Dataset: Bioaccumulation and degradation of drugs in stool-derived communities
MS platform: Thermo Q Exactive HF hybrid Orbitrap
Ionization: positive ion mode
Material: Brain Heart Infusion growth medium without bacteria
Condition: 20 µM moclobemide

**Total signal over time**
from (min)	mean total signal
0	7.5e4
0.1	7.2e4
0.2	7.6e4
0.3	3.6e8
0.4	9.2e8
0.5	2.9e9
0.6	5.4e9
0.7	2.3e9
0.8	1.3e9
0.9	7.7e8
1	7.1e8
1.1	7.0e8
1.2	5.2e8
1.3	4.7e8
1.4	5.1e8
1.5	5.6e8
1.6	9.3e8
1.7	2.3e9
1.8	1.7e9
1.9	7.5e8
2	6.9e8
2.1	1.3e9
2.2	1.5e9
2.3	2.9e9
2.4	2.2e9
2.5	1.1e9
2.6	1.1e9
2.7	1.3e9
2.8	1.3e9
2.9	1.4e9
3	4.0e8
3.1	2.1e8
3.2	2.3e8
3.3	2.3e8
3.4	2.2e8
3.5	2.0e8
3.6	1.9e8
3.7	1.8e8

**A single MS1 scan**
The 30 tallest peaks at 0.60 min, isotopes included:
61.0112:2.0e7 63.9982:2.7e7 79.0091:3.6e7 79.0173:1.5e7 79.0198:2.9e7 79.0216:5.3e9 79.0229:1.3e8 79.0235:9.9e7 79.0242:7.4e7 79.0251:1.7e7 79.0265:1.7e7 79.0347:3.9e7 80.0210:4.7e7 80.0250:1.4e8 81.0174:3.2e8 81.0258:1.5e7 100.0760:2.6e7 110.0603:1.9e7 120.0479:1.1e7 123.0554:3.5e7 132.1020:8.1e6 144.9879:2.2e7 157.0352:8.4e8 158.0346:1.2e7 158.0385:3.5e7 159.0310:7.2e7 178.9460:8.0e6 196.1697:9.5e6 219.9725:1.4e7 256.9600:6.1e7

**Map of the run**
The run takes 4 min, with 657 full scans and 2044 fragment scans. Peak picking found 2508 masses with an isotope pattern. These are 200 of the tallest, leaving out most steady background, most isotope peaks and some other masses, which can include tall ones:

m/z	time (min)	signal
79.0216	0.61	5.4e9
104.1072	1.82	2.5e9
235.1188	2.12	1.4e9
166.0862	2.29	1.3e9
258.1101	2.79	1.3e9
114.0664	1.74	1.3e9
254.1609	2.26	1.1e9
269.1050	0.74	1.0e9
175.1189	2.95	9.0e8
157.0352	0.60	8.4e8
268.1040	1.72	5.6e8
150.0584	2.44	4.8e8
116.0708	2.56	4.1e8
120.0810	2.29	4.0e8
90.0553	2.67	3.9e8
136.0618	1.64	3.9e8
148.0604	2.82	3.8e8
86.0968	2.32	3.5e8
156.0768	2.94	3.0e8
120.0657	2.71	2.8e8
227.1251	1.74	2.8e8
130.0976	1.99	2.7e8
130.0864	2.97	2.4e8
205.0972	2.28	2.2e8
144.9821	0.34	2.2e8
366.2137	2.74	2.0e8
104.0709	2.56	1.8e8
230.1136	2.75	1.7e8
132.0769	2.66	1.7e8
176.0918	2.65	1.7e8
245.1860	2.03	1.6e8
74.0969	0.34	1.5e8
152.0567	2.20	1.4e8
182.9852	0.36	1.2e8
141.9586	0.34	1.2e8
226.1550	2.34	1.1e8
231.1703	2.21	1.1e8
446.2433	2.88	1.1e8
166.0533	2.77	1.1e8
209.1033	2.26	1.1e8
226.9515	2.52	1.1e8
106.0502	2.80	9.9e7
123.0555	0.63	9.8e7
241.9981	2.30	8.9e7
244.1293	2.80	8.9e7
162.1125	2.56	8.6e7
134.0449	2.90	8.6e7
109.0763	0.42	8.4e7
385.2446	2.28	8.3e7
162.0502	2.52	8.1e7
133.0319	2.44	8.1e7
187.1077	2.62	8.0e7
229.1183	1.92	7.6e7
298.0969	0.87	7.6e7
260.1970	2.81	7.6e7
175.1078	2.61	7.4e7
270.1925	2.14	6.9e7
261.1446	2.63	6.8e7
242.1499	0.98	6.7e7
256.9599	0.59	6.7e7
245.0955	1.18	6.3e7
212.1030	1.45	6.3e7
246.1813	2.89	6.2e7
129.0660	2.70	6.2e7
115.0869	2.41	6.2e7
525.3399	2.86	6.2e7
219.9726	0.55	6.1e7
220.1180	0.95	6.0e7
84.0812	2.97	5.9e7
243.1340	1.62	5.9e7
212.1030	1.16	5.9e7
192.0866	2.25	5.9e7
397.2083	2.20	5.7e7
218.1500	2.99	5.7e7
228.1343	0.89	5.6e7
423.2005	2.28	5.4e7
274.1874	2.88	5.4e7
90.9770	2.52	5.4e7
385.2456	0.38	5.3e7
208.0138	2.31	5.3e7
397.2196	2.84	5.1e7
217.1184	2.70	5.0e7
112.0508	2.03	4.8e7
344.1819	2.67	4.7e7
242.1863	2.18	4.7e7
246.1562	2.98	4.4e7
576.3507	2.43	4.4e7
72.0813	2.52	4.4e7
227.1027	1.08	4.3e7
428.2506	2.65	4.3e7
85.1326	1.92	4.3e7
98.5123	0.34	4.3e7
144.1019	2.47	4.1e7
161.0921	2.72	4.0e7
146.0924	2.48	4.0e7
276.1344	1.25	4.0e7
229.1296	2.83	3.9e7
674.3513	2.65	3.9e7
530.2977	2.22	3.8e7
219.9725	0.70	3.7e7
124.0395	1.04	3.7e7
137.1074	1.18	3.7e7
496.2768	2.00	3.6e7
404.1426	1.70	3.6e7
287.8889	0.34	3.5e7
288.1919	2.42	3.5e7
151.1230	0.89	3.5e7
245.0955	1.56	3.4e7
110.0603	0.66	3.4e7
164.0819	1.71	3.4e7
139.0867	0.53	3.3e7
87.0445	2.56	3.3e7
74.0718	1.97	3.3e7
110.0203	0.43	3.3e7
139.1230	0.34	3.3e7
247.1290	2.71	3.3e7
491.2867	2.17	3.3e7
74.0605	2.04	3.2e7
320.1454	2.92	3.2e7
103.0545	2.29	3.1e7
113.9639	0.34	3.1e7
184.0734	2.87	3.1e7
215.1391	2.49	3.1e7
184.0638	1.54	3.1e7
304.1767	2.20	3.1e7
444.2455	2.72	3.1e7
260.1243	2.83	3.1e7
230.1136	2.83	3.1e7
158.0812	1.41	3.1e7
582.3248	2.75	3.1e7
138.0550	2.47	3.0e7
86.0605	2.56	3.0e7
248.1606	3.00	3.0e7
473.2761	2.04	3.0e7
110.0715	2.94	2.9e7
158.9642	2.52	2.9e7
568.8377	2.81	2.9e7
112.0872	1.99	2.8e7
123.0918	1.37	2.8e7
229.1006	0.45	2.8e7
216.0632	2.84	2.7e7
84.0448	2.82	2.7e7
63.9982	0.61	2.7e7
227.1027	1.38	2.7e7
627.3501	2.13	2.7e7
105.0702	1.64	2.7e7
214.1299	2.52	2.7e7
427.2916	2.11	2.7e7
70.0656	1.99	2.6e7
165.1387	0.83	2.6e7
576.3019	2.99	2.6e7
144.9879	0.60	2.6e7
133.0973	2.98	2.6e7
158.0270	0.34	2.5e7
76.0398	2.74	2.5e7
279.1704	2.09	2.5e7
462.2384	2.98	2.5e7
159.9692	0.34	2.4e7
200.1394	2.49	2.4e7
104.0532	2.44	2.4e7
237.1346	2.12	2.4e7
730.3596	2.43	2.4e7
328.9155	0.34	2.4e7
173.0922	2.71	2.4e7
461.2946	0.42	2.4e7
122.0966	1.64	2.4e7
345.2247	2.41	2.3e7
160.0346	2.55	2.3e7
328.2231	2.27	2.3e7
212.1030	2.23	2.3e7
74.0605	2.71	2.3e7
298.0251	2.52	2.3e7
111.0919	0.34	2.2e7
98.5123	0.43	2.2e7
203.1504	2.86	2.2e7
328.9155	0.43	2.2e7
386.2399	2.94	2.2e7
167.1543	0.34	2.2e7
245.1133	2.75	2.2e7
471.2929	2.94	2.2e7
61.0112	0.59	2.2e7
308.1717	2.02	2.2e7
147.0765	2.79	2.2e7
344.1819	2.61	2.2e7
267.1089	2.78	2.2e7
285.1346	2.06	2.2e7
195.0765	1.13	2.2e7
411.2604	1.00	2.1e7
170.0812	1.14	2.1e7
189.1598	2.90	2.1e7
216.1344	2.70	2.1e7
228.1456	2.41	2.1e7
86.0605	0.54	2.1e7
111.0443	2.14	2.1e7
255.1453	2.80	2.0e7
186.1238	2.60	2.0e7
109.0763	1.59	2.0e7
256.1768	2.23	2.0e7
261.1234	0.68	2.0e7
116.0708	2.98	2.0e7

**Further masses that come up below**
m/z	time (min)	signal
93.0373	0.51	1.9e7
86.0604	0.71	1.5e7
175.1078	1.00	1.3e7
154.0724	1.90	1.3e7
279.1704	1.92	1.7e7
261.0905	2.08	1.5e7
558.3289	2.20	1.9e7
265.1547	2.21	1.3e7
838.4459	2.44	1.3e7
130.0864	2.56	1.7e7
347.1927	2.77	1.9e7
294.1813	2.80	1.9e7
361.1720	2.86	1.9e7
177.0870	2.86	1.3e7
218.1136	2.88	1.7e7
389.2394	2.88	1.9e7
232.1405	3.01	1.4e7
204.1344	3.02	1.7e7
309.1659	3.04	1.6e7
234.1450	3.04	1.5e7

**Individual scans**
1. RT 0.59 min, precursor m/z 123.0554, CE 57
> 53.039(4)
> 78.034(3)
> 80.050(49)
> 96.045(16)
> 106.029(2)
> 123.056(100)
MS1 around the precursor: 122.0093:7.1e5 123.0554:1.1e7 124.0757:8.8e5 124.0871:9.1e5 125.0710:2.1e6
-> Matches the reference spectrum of Nicotinamide. Formula C6H6N2O, ion [M+H]+, structure c1ccncc1C(N)=O. Compound class: Organoheterocyclic compounds > Pyridines and derivatives.
Annotated peaks:
- 123.056 C6H7N2O+ precursor
- 106.029 C6H4NO+
- 96.045 C5H6NO+
- 80.050 C5H6N+
- 78.034 C5H4N+
- 53.039 C4H5+

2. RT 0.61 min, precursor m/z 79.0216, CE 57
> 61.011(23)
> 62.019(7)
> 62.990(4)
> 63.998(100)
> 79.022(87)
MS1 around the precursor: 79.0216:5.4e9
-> C2H6OS, seen as [M+H]+; assigned to Dimethyl sulfoxide, C[S+](C)[O-].
Annotated peaks:
- 79.022 C2H7OS+ precursor
- 61.011 C2H5S+
Ranked candidates for C2H6OS [M+H]+:
- Dimethyl sulfoxide, C[S+](C)[O-], p=90%
- something else, p=10%

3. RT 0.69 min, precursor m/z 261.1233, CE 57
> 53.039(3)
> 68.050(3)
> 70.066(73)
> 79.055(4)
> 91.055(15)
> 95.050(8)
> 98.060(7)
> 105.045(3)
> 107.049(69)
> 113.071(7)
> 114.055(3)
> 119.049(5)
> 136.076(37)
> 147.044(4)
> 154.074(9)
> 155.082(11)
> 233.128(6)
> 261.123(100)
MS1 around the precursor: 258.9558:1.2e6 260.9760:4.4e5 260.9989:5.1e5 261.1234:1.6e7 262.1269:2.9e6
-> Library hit: cyclo(tyrosyl-prolyl); C14H16N2O3; [M+H]+; c1(CC2N=C(O)C3CCCN3C2=O)ccc(O)cc1. Class: Carboxylic acids and derivatives.
Annotated peaks:
- 261.123 C14H17N2O3+ precursor
- 155.082 C7H11N2O2+
- 154.074 C7H10N2O2+•
- 147.044 C9H7O2+
- 136.076 C8H10NO+ tyrosine immonium
- 119.049 C8H7O+
- 114.055 C5H8NO2+
- 113.071 C5H9N2O+
- 107.049 C7H7O+ hydroxybenzyl
- 105.045 C6H5N2+
- 98.060 C5H8NO+
- 95.050 C6H7O+
- 91.055 C7H7+ benzyl/tropylium
- 79.055 C6H7+
- 70.066 C4H8N+ pyrrolinium (proline/pyrrolidine immonium)

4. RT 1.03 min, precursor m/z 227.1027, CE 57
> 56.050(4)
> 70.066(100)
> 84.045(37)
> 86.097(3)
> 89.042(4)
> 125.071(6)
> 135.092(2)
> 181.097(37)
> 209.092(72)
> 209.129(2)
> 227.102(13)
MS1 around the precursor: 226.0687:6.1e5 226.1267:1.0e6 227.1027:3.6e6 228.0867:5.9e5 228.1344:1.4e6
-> [M+H]+ of C10H14N2O4; a weak lead is Cyclo(Pro-Glu), O=C(O)CCC1NC(=O)C2CCCN2C1=O or something close to it. Likely class: Carboxylic acids and derivatives.
Annotated peaks:
- 227.102 C10H15N2O4+ precursor
- 209.092 C10H13N2O3+
- 181.097 C9H13N2O2+
- 125.071 C6H9N2O+
- 84.045 C4H6NO+
- 70.066 C4H8N+

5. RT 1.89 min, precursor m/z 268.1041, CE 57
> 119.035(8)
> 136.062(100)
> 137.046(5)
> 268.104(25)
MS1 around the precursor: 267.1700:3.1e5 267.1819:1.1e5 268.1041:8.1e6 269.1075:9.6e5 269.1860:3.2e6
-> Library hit: Adenosine; C10H13N5O4; [M+H]+; Nc1ncnc2c1ncn2C1OC(CO)C(O)C1O. Compound class: Nucleosides, nucleotides, and analogues / Purine nucleosides.
Annotated peaks:
- 268.104 C10H14N5O4+ precursor
- 137.046 C5H5N4O+
- 136.062 C5H6N5+ protonated adenine
- 119.035 C5H3N4+

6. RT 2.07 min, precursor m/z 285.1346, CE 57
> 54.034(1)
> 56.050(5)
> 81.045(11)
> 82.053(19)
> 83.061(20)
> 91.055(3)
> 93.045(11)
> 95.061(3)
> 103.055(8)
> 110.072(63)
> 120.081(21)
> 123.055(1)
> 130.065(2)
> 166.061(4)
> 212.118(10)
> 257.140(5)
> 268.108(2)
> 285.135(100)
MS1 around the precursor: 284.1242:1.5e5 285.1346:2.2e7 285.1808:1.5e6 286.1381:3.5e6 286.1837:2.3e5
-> [M+H]+ of C15H16N4O2; a weak lead is CYCLO(-HIS-PHE), O=C1NC(Cc2cnc[nH]2)C(=O)NC1Cc1ccccc1 or something close to it. Likely class: Carboxylic acids and derivatives.
Annotated peaks:
- 285.135 C15H17N4O2+ precursor
- 257.140 C14H17N4O+
- 212.118 C13H14N3+
- 166.061 C7H8N3O2+
- 120.081 C8H10N+
- 110.072 C5H8N3+
- 103.055 C8H7+
- 95.061 C5H7N2+
- 93.045 C5H5N2+
- 91.055 C7H7+
- 83.061 C4H7N2+
- 81.045 C4H5N2+
- 56.050 C3H6N+

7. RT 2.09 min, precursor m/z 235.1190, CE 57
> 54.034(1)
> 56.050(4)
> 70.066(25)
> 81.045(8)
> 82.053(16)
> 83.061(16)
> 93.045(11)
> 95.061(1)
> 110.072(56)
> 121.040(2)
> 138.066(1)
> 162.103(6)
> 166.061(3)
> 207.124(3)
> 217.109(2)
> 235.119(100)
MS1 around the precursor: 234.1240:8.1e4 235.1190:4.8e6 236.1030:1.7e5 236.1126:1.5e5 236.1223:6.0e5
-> C11H14N4O2, seen as [M+H]+. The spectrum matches Cyclo(his-pro), O=C1NC(Cc2cnc[nH]2)C(=O)N2CCCC12 (MSI level 2). Compound class: Carboxylic acids and derivatives.
Annotated peaks:
- 235.119 C11H15N4O2+ precursor
- 217.109 C11H13N4O+
- 207.124 C10H15N4O+
- 166.061 C7H8N3O2+
- 162.103 C9H12N3+
- 138.066 C6H8N3O+
- 121.040 C6H5N2O+
- 110.072 C5H8N3+ histidine immonium
- 95.061 C5H7N2+
- 93.045 C5H5N2+
- 83.061 C4H7N2+
- 81.045 C4H5N2+
- 70.066 C4H8N+ pyrrolinium (proline/pyrrolidine immonium)
- 56.050 C3H6N+
- 54.034 C3H4N+

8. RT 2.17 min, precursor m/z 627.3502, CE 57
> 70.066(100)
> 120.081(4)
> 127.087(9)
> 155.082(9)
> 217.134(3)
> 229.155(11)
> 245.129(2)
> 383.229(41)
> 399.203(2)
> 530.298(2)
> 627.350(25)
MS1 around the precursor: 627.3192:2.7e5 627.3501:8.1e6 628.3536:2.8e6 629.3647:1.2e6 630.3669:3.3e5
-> Likely Isoleucine, L-prolyl-phenylalanyl-prolylglycyl-prolyl-, CCC(C)C(NC(=O)C1CCCN1C(=O)CNC(=O)C1CCCN1C(=O)C(Cc1ccccc1)NC(=O)C1CCCN1)C(=O)O or a close isomer (C32H46N6O7, [M+H]+). Likely class: Polypeptides.
Annotated peaks:
- 627.350 C32H47N6O7+ precursor
- 383.229 C18H31N4O5+
- 229.155 C11H21N2O3+
- 155.082 C7H11N2O2+
- 127.087 C6H11N2O+
- 120.081 C8H10N+
- 70.066 C4H8N+

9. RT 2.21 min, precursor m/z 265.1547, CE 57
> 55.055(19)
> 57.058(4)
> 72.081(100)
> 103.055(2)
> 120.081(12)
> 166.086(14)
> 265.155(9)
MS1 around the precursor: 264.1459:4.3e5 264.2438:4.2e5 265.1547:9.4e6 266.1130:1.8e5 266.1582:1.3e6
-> Level 2: Valylphenylalanine | C14H20N2O3 | [M+H]+ | CC(C)C(N)C(=O)NC(Cc1ccccc1)C(=O)O.
Annotated peaks:
- 265.155 C14H21N2O3+ precursor
- 166.086 C9H12NO2+
- 120.081 C8H10N+ phenylalanine immonium
- 103.055 C8H7+
- 72.081 C4H10N+ valine immonium
- 55.055 C4H7+

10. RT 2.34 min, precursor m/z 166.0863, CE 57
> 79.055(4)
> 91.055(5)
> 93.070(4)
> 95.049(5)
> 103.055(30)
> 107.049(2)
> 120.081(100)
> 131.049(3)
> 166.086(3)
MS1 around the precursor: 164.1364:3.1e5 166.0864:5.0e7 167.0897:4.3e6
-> Putatively Phenylalanine (C9H11NO2, [M+H]+): C(=O)(O)C(N)Cc1ccccc1. Class: Carboxylic acids and derivatives.
Annotated peaks:
- 166.086 C9H12NO2+ precursor
- 120.081 C8H10N+ phenylalanine immonium
- 107.049 C7H7O+
- 103.055 C8H7+
- 95.049 C6H7O+
- 93.070 C7H9+
- 91.055 C7H7+ benzyl/tropylium
- 79.055 C6H7+

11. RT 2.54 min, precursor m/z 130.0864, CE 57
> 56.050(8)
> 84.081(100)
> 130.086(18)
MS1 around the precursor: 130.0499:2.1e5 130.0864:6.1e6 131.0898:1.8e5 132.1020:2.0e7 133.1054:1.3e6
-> [M+H]+ of C6H11NO2; best candidate, uncertain: Pipecolic acid, O=C(O)C1CCCCN1. Likely class: Carboxylic acids and derivatives.
Annotated peaks:
- 130.086 C6H12NO2+ precursor
- 84.081 C5H10N+
- 56.050 C3H6N+
Ranked candidates for C6H11NO2 [M+H]+:
- Pipecolic acid, O=C(O)C1CCCCN1, p=61%
- something else, p=39%

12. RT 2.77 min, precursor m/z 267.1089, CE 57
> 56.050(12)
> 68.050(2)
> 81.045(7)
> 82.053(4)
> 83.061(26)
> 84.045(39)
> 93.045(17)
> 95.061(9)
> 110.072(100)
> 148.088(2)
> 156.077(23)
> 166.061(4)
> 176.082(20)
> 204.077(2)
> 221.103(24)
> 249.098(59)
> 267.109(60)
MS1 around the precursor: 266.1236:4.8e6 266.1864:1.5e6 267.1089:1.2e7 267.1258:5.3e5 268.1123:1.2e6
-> [M+H]+ of C11H14N4O4; a weak lead is O=C1CCC(C(=O)NC(Cc2cnc[nH]2)C(=O)O)N1 or something close to it. Likely class: Carboxylic acids and derivatives.
Annotated peaks:
- 267.109 C11H15N4O4+ precursor
- 221.103 C10H13N4O2+
- 176.082 C9H10N3O+
- 156.077 C6H10N3O2+
- 110.072 C5H8N3+
- 95.061 C5H7N2+
- 93.045 C5H5N2+
- 84.045 C4H6NO+
- 83.061 C4H7N2+
- 81.045 C4H5N2+
- 56.050 C3H6N+

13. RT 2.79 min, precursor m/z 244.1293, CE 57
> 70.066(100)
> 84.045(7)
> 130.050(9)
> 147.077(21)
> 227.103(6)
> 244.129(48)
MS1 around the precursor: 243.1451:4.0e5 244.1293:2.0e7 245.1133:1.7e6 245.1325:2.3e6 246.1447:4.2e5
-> Likely Pro-Gln, NC(=O)CCC(NC(=O)C1CCCN1)C(=O)O or a close isomer (C10H17N3O4, [M+H]+). Likely class: Carboxylic acids and derivatives.
Annotated peaks:
- 244.129 C10H18N3O4+ precursor
- 227.103 C10H15N2O4+
- 147.077 C5H11N2O3+
- 130.050 C5H8NO3+
- 84.045 C4H6NO+
- 70.066 C4H8N+

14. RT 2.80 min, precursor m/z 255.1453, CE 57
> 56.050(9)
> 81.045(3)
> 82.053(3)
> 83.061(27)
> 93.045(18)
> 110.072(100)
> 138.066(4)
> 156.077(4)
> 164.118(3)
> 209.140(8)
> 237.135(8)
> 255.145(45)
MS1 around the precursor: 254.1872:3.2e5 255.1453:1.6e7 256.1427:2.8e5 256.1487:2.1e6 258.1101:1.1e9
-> Tentative: histidyl-dl-valine (C11H18N4O3, [M+H]+), CC(C)C(NC(=O)C(N)Cc1c[nH]cn1)C(=O)O, or a close isomer. Compound class: Organic acids and derivatives > Carboxylic acids and derivatives.
Annotated peaks:
- 255.145 C11H19N4O3+ precursor
- 237.135 C11H17N4O2+
- 209.140 C10H17N4O+
- 164.118 C9H14N3+
- 156.077 C6H10N3O2+
- 138.066 C6H8N3O+
- 110.072 C5H8N3+
- 93.045 C5H5N2+
- 83.061 C4H7N2+

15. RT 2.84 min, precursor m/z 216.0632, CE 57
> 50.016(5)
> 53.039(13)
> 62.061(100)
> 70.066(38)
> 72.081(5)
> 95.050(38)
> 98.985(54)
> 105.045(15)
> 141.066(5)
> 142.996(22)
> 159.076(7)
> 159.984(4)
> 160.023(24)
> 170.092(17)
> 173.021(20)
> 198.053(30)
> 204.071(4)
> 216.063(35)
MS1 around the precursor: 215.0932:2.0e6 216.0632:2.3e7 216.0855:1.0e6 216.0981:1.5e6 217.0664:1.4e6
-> Likely glycerol-3-phosphoethanolamine, NCCOP(=O)(O)OCC(O)CO (C5H14NO6P, [M+H]+).
Annotated peaks:
- 216.063 C5H15NO6P+ precursor
- 198.053 C5H13NO5P+
- 173.021 C3H10O6P+
- 98.985 H4O4P+
- 72.081 C4H10N+
- 70.066 C4H8N+
- 62.061 C2H8NO+
- 53.039 C4H5+
Ranked candidates for C5H14NO6P [M+H]+:
- glycerol-3-phosphoethanolamine, NCCOP(=O)(O)OCC(O)CO, p=87%
- something else, p=13%

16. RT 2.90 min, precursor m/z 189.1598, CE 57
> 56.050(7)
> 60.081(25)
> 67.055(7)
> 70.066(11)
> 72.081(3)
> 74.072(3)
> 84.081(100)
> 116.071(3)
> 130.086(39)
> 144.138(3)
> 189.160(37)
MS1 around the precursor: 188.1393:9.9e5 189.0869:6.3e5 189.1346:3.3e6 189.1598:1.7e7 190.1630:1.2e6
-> [M+H]+ of Nepsilon,nepsilon,nepsilon-trimethyllysine (C9H20N2O2); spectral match. C[N+](C)(C)CCCCC(N)C(=O)[O-].
Annotated peaks:
- 189.160 C9H21N2O2+ precursor
- 144.138 C8H18NO+
- 130.086 C6H12NO2+
- 84.081 C5H10N+
- 67.055 C5H7+
- 60.081 C3H10N+ protonated trimethylamine
- 56.050 C3H6N+

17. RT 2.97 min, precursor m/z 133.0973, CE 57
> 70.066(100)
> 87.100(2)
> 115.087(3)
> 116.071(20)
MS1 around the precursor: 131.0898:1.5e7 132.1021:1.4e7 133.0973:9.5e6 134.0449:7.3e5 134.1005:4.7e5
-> Likely Ornithine, NCCCC(N)C(=O)O (C5H12N2O2, [M+H]+). Likely class: Carboxylic acids and derivatives.
Annotated peaks:
- 116.071 C5H10NO2+
- 70.066 C4H8N+
Ranked candidates for C5H12N2O2 [M+H]+:
- Ornithine, NCCCC(N)C(=O)O, p=83%
- something else, p=17%

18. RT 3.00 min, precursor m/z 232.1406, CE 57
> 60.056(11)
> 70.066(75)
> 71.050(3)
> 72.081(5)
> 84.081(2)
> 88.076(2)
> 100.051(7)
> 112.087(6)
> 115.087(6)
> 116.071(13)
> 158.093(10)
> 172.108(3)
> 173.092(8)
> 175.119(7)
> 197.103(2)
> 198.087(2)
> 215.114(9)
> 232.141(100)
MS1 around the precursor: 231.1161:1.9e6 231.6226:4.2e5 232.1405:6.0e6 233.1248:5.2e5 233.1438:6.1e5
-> [M+H]+ of C8H17N5O3; a weak lead is Gly-Arg, N=C(N)NCCCC(NC(=O)CN)C(=O)O or something close to it.
Annotated peaks:
- 232.141 C8H18N5O3+ precursor
- 215.114 C8H15N4O3+
- 175.119 C6H15N4O2+
- 173.092 C7H13N2O3+
- 172.108 C7H14N3O2+
- 158.093 C6H12N3O2+
- 116.071 C5H10NO2+
- 115.087 C5H11N2O+
- 112.087 C5H10N3+
- 100.051 C3H6N3O+
- 72.081 C4H10N+
- 71.050 C4H7O+
- 70.066 C4H8N+

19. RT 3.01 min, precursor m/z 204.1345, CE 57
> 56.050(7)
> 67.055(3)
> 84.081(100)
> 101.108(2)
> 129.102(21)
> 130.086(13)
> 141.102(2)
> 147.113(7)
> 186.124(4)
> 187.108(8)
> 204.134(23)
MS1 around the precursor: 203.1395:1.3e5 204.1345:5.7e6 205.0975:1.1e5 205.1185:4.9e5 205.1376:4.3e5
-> [M+H]+ of C8H17N3O3; a weak lead is GK dipeptide, NCCCCC(NC(=O)CN)C(=O)O or something close to it. Likely class: Carboxylic acids and derivatives.
Annotated peaks:
- 204.134 C8H18N3O3+ precursor
- 187.108 C8H15N2O3+
- 147.113 C6H15N2O2+
- 130.086 C6H12NO2+
- 129.102 C6H13N2O+
- 84.081 C5H10N+
- 56.050 C3H6N+

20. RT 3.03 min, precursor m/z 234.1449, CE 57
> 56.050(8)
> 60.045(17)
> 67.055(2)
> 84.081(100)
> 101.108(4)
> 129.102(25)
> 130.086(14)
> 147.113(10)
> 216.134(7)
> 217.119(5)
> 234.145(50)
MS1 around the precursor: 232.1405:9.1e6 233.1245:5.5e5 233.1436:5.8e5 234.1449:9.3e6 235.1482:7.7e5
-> Likely Seryl-lysine, NCCCCC(NC(=O)C(N)CO)C(=O)O or a close isomer (C9H19N3O4, [M+H]+). Likely class: Carboxylic acids and derivatives.
Annotated peaks:
- 234.145 C9H20N3O4+ precursor
- 217.119 C9H17N2O4+
- 216.134 C9H18N3O3+
- 147.113 C6H15N2O2+
- 130.086 C6H12NO2+
- 129.102 C6H13N2O+
- 101.108 C5H13N2+
- 84.081 C5H10N+
- 60.045 C2H6NO+
- 56.050 C3H6N+

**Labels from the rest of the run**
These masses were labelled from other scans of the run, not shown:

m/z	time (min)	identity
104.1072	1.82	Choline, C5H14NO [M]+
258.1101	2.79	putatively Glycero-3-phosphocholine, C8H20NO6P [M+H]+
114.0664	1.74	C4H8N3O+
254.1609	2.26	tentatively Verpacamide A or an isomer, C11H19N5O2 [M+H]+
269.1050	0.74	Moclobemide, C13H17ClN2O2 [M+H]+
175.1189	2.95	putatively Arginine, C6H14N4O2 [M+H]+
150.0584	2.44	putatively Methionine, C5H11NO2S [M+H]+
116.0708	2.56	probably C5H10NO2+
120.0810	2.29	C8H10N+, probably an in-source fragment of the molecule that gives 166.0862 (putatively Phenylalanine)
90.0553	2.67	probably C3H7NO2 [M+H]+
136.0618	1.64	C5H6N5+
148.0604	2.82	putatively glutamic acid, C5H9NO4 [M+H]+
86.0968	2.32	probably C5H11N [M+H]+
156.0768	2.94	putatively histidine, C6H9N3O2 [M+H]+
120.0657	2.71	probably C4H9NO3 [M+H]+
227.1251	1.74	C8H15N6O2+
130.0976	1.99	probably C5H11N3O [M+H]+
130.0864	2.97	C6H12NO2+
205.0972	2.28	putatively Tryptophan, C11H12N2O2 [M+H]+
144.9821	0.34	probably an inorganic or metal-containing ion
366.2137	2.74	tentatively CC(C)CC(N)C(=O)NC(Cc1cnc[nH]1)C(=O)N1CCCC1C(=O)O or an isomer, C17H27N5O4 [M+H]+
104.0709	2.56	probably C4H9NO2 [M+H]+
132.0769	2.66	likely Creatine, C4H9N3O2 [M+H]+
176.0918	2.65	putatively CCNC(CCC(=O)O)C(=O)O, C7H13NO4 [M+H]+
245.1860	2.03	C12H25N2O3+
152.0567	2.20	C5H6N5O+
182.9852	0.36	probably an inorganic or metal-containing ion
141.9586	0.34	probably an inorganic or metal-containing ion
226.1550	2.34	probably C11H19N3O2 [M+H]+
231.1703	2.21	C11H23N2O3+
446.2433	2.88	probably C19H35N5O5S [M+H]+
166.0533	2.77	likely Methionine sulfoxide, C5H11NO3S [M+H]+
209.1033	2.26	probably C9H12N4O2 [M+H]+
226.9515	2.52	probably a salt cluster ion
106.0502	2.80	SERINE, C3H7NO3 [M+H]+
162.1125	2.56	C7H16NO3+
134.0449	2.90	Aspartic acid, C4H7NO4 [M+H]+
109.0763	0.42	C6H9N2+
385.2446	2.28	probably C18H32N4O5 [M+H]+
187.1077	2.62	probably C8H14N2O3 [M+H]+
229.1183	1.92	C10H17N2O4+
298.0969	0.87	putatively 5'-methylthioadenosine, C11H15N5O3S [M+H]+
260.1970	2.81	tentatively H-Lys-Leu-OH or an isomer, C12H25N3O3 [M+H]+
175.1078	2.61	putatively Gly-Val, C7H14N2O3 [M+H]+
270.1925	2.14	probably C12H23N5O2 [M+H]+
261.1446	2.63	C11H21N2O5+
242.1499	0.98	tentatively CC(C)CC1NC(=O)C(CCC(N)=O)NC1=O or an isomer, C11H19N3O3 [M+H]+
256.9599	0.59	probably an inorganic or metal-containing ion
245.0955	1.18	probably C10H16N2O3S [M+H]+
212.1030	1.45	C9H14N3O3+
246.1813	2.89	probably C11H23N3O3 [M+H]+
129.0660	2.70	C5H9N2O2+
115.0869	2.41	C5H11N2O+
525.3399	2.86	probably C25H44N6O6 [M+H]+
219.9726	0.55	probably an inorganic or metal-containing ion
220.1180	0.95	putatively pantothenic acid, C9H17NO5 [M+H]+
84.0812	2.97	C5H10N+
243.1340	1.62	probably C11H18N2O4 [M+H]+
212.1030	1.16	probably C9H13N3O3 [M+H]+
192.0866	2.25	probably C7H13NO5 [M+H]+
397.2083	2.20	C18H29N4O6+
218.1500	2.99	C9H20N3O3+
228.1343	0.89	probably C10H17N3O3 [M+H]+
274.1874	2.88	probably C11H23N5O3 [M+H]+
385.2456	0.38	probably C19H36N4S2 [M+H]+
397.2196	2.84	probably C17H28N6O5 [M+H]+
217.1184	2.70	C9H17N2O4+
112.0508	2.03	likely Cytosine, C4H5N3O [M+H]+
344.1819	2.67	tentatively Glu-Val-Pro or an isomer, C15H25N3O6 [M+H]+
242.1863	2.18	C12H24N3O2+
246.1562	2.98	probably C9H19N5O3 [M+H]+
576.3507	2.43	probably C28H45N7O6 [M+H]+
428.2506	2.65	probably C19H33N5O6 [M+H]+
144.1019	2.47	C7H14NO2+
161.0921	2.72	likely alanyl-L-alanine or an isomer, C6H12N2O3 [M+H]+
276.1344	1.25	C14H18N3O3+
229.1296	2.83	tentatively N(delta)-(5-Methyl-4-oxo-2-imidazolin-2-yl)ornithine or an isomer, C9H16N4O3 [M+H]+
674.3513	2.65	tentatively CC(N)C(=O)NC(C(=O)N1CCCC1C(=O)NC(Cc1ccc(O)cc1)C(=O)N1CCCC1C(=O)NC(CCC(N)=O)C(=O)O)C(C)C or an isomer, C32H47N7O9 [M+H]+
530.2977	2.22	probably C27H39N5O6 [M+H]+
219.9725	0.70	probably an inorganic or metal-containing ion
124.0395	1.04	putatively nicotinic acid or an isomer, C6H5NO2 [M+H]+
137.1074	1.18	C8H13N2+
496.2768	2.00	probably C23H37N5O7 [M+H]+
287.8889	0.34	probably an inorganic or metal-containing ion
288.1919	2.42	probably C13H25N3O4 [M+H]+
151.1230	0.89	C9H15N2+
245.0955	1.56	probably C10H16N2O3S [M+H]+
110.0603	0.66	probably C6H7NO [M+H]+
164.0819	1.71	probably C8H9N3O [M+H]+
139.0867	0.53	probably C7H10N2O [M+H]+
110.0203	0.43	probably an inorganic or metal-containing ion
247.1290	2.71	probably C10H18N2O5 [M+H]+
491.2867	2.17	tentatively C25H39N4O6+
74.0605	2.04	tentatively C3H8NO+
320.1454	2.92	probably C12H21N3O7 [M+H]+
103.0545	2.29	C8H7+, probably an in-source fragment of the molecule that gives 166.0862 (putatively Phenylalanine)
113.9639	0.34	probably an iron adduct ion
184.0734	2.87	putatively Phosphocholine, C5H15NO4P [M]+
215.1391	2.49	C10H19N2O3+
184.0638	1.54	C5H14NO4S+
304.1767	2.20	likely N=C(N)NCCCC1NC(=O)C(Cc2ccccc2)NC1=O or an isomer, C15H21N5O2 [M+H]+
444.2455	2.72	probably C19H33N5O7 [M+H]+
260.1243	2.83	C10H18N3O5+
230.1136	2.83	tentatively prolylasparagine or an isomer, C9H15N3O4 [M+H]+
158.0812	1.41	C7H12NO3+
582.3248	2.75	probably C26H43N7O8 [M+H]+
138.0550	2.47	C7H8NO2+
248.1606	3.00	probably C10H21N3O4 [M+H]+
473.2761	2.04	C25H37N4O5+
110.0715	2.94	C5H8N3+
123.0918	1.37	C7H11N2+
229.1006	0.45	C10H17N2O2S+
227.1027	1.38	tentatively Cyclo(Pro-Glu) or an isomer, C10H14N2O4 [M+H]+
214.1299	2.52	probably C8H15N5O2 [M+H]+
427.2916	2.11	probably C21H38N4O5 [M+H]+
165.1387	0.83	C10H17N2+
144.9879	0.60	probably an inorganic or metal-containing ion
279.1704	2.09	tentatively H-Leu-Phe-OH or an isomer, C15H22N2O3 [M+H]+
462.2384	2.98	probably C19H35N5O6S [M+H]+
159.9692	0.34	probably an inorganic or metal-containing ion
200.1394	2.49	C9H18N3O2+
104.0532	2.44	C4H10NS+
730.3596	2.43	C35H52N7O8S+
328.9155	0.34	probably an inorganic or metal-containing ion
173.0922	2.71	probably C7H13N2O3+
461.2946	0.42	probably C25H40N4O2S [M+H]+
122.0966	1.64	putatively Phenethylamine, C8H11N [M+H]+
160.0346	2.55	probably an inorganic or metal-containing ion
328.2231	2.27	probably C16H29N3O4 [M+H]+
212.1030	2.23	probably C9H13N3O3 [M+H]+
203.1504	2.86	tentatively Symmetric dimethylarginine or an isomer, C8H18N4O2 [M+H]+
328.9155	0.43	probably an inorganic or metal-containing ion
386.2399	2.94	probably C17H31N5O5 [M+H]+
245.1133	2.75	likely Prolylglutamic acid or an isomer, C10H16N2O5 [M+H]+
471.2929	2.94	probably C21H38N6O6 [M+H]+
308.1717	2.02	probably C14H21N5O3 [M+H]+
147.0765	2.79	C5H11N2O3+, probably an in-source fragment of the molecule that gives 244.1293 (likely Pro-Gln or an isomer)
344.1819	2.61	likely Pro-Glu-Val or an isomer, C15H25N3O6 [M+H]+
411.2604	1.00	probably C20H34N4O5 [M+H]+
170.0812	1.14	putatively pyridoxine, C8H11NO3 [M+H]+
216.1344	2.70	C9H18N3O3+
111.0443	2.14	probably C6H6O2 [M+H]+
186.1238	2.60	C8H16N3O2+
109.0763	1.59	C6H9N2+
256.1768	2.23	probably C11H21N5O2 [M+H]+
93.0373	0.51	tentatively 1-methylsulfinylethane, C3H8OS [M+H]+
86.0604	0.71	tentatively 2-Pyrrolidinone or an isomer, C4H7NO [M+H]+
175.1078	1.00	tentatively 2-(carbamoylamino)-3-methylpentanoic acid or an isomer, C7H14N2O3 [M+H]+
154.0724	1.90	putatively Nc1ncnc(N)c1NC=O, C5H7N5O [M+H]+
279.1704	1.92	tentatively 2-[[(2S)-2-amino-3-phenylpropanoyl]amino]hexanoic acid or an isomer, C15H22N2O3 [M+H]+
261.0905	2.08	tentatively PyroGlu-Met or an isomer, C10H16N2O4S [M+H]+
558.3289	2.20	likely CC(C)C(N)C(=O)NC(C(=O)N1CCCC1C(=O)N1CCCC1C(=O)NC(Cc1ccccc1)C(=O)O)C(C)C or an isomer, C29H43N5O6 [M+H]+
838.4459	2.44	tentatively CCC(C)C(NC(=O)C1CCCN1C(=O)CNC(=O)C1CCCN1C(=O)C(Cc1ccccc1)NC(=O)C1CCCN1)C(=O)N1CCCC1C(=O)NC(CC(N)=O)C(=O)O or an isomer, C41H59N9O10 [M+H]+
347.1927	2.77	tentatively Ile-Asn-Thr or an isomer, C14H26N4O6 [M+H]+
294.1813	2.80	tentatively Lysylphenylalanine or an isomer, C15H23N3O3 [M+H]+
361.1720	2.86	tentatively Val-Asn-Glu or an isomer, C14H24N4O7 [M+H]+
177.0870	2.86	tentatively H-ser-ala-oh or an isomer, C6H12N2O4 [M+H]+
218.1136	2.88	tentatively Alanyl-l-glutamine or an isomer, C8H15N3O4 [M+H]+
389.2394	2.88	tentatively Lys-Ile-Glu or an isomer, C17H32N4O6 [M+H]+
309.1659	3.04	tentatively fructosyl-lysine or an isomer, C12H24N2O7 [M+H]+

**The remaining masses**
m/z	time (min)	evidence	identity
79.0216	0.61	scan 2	Dimethyl sulfoxide, C2H6OS [M+H]+, usually a lab contaminant
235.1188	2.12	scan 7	putatively Cyclo(his-pro), C11H14N4O2 [M+H]+
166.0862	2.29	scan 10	putatively Phenylalanine, C9H11NO2 [M+H]+
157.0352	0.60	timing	probably [2M+H]+ of the molecule that gives 79.0216 (Dimethyl sulfoxide), usually a lab contaminant
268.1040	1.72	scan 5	putatively Adenosine, C10H13N5O4 [M+H]+
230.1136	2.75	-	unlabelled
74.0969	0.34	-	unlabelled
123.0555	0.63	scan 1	putatively Nicotinamide, C6H6N2O [M+H]+
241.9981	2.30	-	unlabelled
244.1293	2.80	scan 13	likely Pro-Gln or an isomer, C10H17N3O4 [M+H]+
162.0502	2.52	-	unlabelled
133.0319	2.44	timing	probably [M+H-NH3]+ of the molecule that gives 150.0584 (putatively Methionine)
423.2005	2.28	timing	probably [M+K]+ of the molecule that gives 385.2446 (C18H32N4O5)
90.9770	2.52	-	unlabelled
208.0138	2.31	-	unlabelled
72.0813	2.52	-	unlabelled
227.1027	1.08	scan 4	tentatively Cyclo(Pro-Glu) or an isomer, C10H14N2O4 [M+H]+
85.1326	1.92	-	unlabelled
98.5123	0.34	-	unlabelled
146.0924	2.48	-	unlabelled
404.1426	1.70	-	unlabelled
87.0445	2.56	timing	probably [M+H-NH3]+ of the molecule that gives 104.0709 (C4H9NO2)
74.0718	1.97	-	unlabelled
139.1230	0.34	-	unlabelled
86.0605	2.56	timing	probably [M+H-H2O]+ of the molecule that gives 104.0709 (C4H9NO2)
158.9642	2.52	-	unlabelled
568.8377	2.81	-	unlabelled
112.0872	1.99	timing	probably [M+H-H2O]+ of the molecule that gives 130.0976 (C5H11N3O)
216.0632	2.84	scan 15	likely glycerol-3-phosphoethanolamine, C5H14NO6P [M+H]+
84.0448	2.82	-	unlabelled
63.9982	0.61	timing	probably an in-source fragment of the molecule that gives 79.0216 (Dimethyl sulfoxide), usually a lab contaminant
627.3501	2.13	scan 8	likely Isoleucine, L-prolyl-phenylalanyl-prolylglycyl-prolyl- or an isomer, C32H46N6O7 [M+H]+
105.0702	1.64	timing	probably [M+H-NH3]+ of the molecule that gives 122.0966 (putatively Phenethylamine)
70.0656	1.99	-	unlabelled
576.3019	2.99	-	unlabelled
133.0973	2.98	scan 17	likely Ornithine, C5H12N2O2 [M+H]+
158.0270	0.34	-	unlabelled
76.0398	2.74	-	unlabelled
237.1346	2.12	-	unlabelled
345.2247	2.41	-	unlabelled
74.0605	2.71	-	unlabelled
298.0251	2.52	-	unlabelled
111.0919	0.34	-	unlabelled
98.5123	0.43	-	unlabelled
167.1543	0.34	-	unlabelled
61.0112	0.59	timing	probably [M+H-H2O]+ of the molecule that gives 79.0216 (Dimethyl sulfoxide), usually a lab contaminant
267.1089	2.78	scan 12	tentatively O=C1CCC(C(=O)NC(Cc2cnc[nH]2)C(=O)O)N1 or an isomer, C11H14N4O4 [M+H]+
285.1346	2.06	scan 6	tentatively CYCLO(-HIS-PHE) or an isomer, C15H16N4O2 [M+H]+
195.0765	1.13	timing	probably [M+H-NH3]+ of the molecule that gives 212.1030 (C9H13N3O3)
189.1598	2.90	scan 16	putatively Nepsilon,nepsilon,nepsilon-trimethyllysine, C9H20N2O2 [M+H]+
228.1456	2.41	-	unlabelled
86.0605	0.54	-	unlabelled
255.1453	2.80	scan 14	tentatively histidyl-dl-valine or an isomer, C11H18N4O3 [M+H]+
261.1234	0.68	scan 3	putatively cyclo(tyrosyl-prolyl), C14H16N2O3 [M+H]+
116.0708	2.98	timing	probably [M+H-NH3]+ of the molecule that gives 133.0973 (likely Ornithine)
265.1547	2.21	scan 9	putatively Valylphenylalanine, C14H20N2O3 [M+H]+
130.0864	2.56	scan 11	tentatively Pipecolic acid, C6H11NO2 [M+H]+
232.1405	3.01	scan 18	tentatively Gly-Arg or an isomer, C8H17N5O3 [M+H]+
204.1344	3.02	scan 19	tentatively GK dipeptide or an isomer, C8H17N3O3 [M+H]+
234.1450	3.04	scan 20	likely Seryl-lysine or an isomer, C9H19N3O4 [M+H]+

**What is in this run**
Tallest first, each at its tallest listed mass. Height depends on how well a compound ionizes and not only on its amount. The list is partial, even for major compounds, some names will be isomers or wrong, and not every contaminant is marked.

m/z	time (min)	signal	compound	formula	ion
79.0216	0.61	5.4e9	Dimethyl sulfoxide, usually a lab contaminant	C2H6OS	[M+H]+
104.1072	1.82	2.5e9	Choline	C5H14NO	[M]+
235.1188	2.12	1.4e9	putatively Cyclo(his-pro)	C11H14N4O2	[M+H]+
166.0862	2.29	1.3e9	putatively Phenylalanine	C9H11NO2	[M+H]+
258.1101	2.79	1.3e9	putatively Glycero-3-phosphocholine	C8H20NO6P	[M+H]+
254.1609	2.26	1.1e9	tentatively Verpacamide A or an isomer	C11H19N5O2	[M+H]+
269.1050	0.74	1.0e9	Moclobemide	C13H17ClN2O2	[M+H]+
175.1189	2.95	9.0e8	putatively Arginine	C6H14N4O2	[M+H]+
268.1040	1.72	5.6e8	putatively Adenosine	C10H13N5O4	[M+H]+
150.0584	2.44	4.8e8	putatively Methionine	C5H11NO2S	[M+H]+
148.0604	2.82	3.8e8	putatively glutamic acid	C5H9NO4	[M+H]+
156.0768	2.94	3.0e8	putatively histidine	C6H9N3O2	[M+H]+
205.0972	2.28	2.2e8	putatively Tryptophan	C11H12N2O2	[M+H]+
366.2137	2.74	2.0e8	tentatively CC(C)CC(N)C(=O)NC(Cc1cnc[nH]1)C(=O)N1CCCC1C(=O)O or an isomer	C17H27N5O4	[M+H]+
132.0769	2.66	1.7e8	likely Creatine	C4H9N3O2	[M+H]+
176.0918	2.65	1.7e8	putatively CCNC(CCC(=O)O)C(=O)O	C7H13NO4	[M+H]+
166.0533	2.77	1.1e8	likely Methionine sulfoxide	C5H11NO3S	[M+H]+
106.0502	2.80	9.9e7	SERINE	C3H7NO3	[M+H]+
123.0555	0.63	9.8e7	putatively Nicotinamide	C6H6N2O	[M+H]+
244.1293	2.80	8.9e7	likely Pro-Gln or an isomer	C10H17N3O4	[M+H]+
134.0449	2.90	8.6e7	Aspartic acid	C4H7NO4	[M+H]+
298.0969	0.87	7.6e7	putatively 5'-methylthioadenosine	C11H15N5O3S	[M+H]+
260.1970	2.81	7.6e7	tentatively H-Lys-Leu-OH or an isomer	C12H25N3O3	[M+H]+
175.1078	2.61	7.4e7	putatively Gly-Val	C7H14N2O3	[M+H]+
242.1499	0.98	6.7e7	tentatively CC(C)CC1NC(=O)C(CCC(N)=O)NC1=O or an isomer	C11H19N3O3	[M+H]+
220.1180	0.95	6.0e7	putatively pantothenic acid	C9H17NO5	[M+H]+
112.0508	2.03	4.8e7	likely Cytosine	C4H5N3O	[M+H]+
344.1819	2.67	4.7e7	tentatively Glu-Val-Pro or an isomer	C15H25N3O6	[M+H]+
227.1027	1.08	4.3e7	tentatively Cyclo(Pro-Glu) or an isomer	C10H14N2O4	[M+H]+
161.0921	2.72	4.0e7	likely alanyl-L-alanine or an isomer	C6H12N2O3	[M+H]+
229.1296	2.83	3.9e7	tentatively N(delta)-(5-Methyl-4-oxo-2-imidazolin-2-yl)ornithine or an isomer	C9H16N4O3	[M+H]+
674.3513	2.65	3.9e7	tentatively CC(N)C(=O)NC(C(=O)N1CCCC1C(=O)NC(Cc1ccc(O)cc1)C(=O)N1CCCC1C(=O)NC(CCC(N)=O)C(=O)O)C(C)C or an isomer	C32H47N7O9	[M+H]+
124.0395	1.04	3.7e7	putatively nicotinic acid or an isomer	C6H5NO2	[M+H]+
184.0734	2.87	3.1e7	putatively Phosphocholine	C5H15NO4P	[M]+
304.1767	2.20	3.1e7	likely N=C(N)NCCCC1NC(=O)C(Cc2ccccc2)NC1=O or an isomer	C15H21N5O2	[M+H]+
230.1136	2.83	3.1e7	tentatively prolylasparagine or an isomer	C9H15N3O4	[M+H]+
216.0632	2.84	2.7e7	likely glycerol-3-phosphoethanolamine	C5H14NO6P	[M+H]+
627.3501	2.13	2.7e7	likely Isoleucine, L-prolyl-phenylalanyl-prolylglycyl-prolyl- or an isomer	C32H46N6O7	[M+H]+
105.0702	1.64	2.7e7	putatively Phenethylamine	C8H11N	probably [M+H-NH3]+
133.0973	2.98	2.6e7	likely Ornithine	C5H12N2O2	[M+H]+
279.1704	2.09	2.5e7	tentatively H-Leu-Phe-OH or an isomer	C15H22N2O3	[M+H]+
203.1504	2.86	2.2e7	tentatively Symmetric dimethylarginine or an isomer	C8H18N4O2	[M+H]+
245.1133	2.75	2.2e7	likely Prolylglutamic acid or an isomer	C10H16N2O5	[M+H]+
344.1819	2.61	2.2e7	likely Pro-Glu-Val or an isomer	C15H25N3O6	[M+H]+
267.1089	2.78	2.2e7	tentatively O=C1CCC(C(=O)NC(Cc2cnc[nH]2)C(=O)O)N1 or an isomer	C11H14N4O4	[M+H]+
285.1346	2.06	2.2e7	tentatively CYCLO(-HIS-PHE) or an isomer	C15H16N4O2	[M+H]+
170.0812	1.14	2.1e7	putatively pyridoxine	C8H11NO3	[M+H]+
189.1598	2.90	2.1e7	putatively Nepsilon,nepsilon,nepsilon-trimethyllysine	C9H20N2O2	[M+H]+
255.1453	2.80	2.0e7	tentatively histidyl-dl-valine or an isomer	C11H18N4O3	[M+H]+
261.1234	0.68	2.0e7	putatively cyclo(tyrosyl-prolyl)	C14H16N2O3	[M+H]+
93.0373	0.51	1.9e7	tentatively 1-methylsulfinylethane	C3H8OS	[M+H]+
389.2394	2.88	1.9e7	tentatively Lys-Ile-Glu or an isomer	C17H32N4O6	[M+H]+
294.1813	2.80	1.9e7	tentatively Lysylphenylalanine or an isomer	C15H23N3O3	[M+H]+
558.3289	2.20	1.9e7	likely CC(C)C(N)C(=O)NC(C(=O)N1CCCC1C(=O)N1CCCC1C(=O)NC(Cc1ccccc1)C(=O)O)C(C)C or an isomer	C29H43N5O6	[M+H]+
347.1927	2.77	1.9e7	tentatively Ile-Asn-Thr or an isomer	C14H26N4O6	[M+H]+
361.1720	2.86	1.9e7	tentatively Val-Asn-Glu or an isomer	C14H24N4O7	[M+H]+
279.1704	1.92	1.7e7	tentatively 2-[[(2S)-2-amino-3-phenylpropanoyl]amino]hexanoic acid or an isomer	C15H22N2O3	[M+H]+
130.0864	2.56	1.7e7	tentatively Pipecolic acid	C6H11NO2	[M+H]+
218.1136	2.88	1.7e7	tentatively Alanyl-l-glutamine or an isomer	C8H15N3O4	[M+H]+
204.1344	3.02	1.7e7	tentatively GK dipeptide or an isomer	C8H17N3O3	[M+H]+
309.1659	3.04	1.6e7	tentatively fructosyl-lysine or an isomer	C12H24N2O7	[M+H]+
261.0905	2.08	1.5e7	tentatively PyroGlu-Met or an isomer	C10H16N2O4S	[M+H]+
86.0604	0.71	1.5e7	tentatively 2-Pyrrolidinone or an isomer	C4H7NO	[M+H]+
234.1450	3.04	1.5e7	likely Seryl-lysine or an isomer	C9H19N3O4	[M+H]+
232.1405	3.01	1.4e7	tentatively Gly-Arg or an isomer	C8H17N5O3	[M+H]+
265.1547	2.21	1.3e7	putatively Valylphenylalanine	C14H20N2O3	[M+H]+
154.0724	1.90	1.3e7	putatively Nc1ncnc(N)c1NC=O	C5H7N5O	[M+H]+
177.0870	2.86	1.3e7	tentatively H-ser-ala-oh or an isomer	C6H12N2O4	[M+H]+
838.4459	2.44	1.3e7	tentatively CCC(C)C(NC(=O)C1CCCN1C(=O)CNC(=O)C1CCCN1C(=O)C(Cc1ccccc1)NC(=O)C1CCCN1)C(=O)N1CCCC1C(=O)NC(CC(N)=O)C(=O)O or an isomer	C41H59N9O10	[M+H]+
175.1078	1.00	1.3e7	tentatively 2-(carbamoylamino)-3-methylpentanoic acid or an isomer	C7H14N2O3	[M+H]+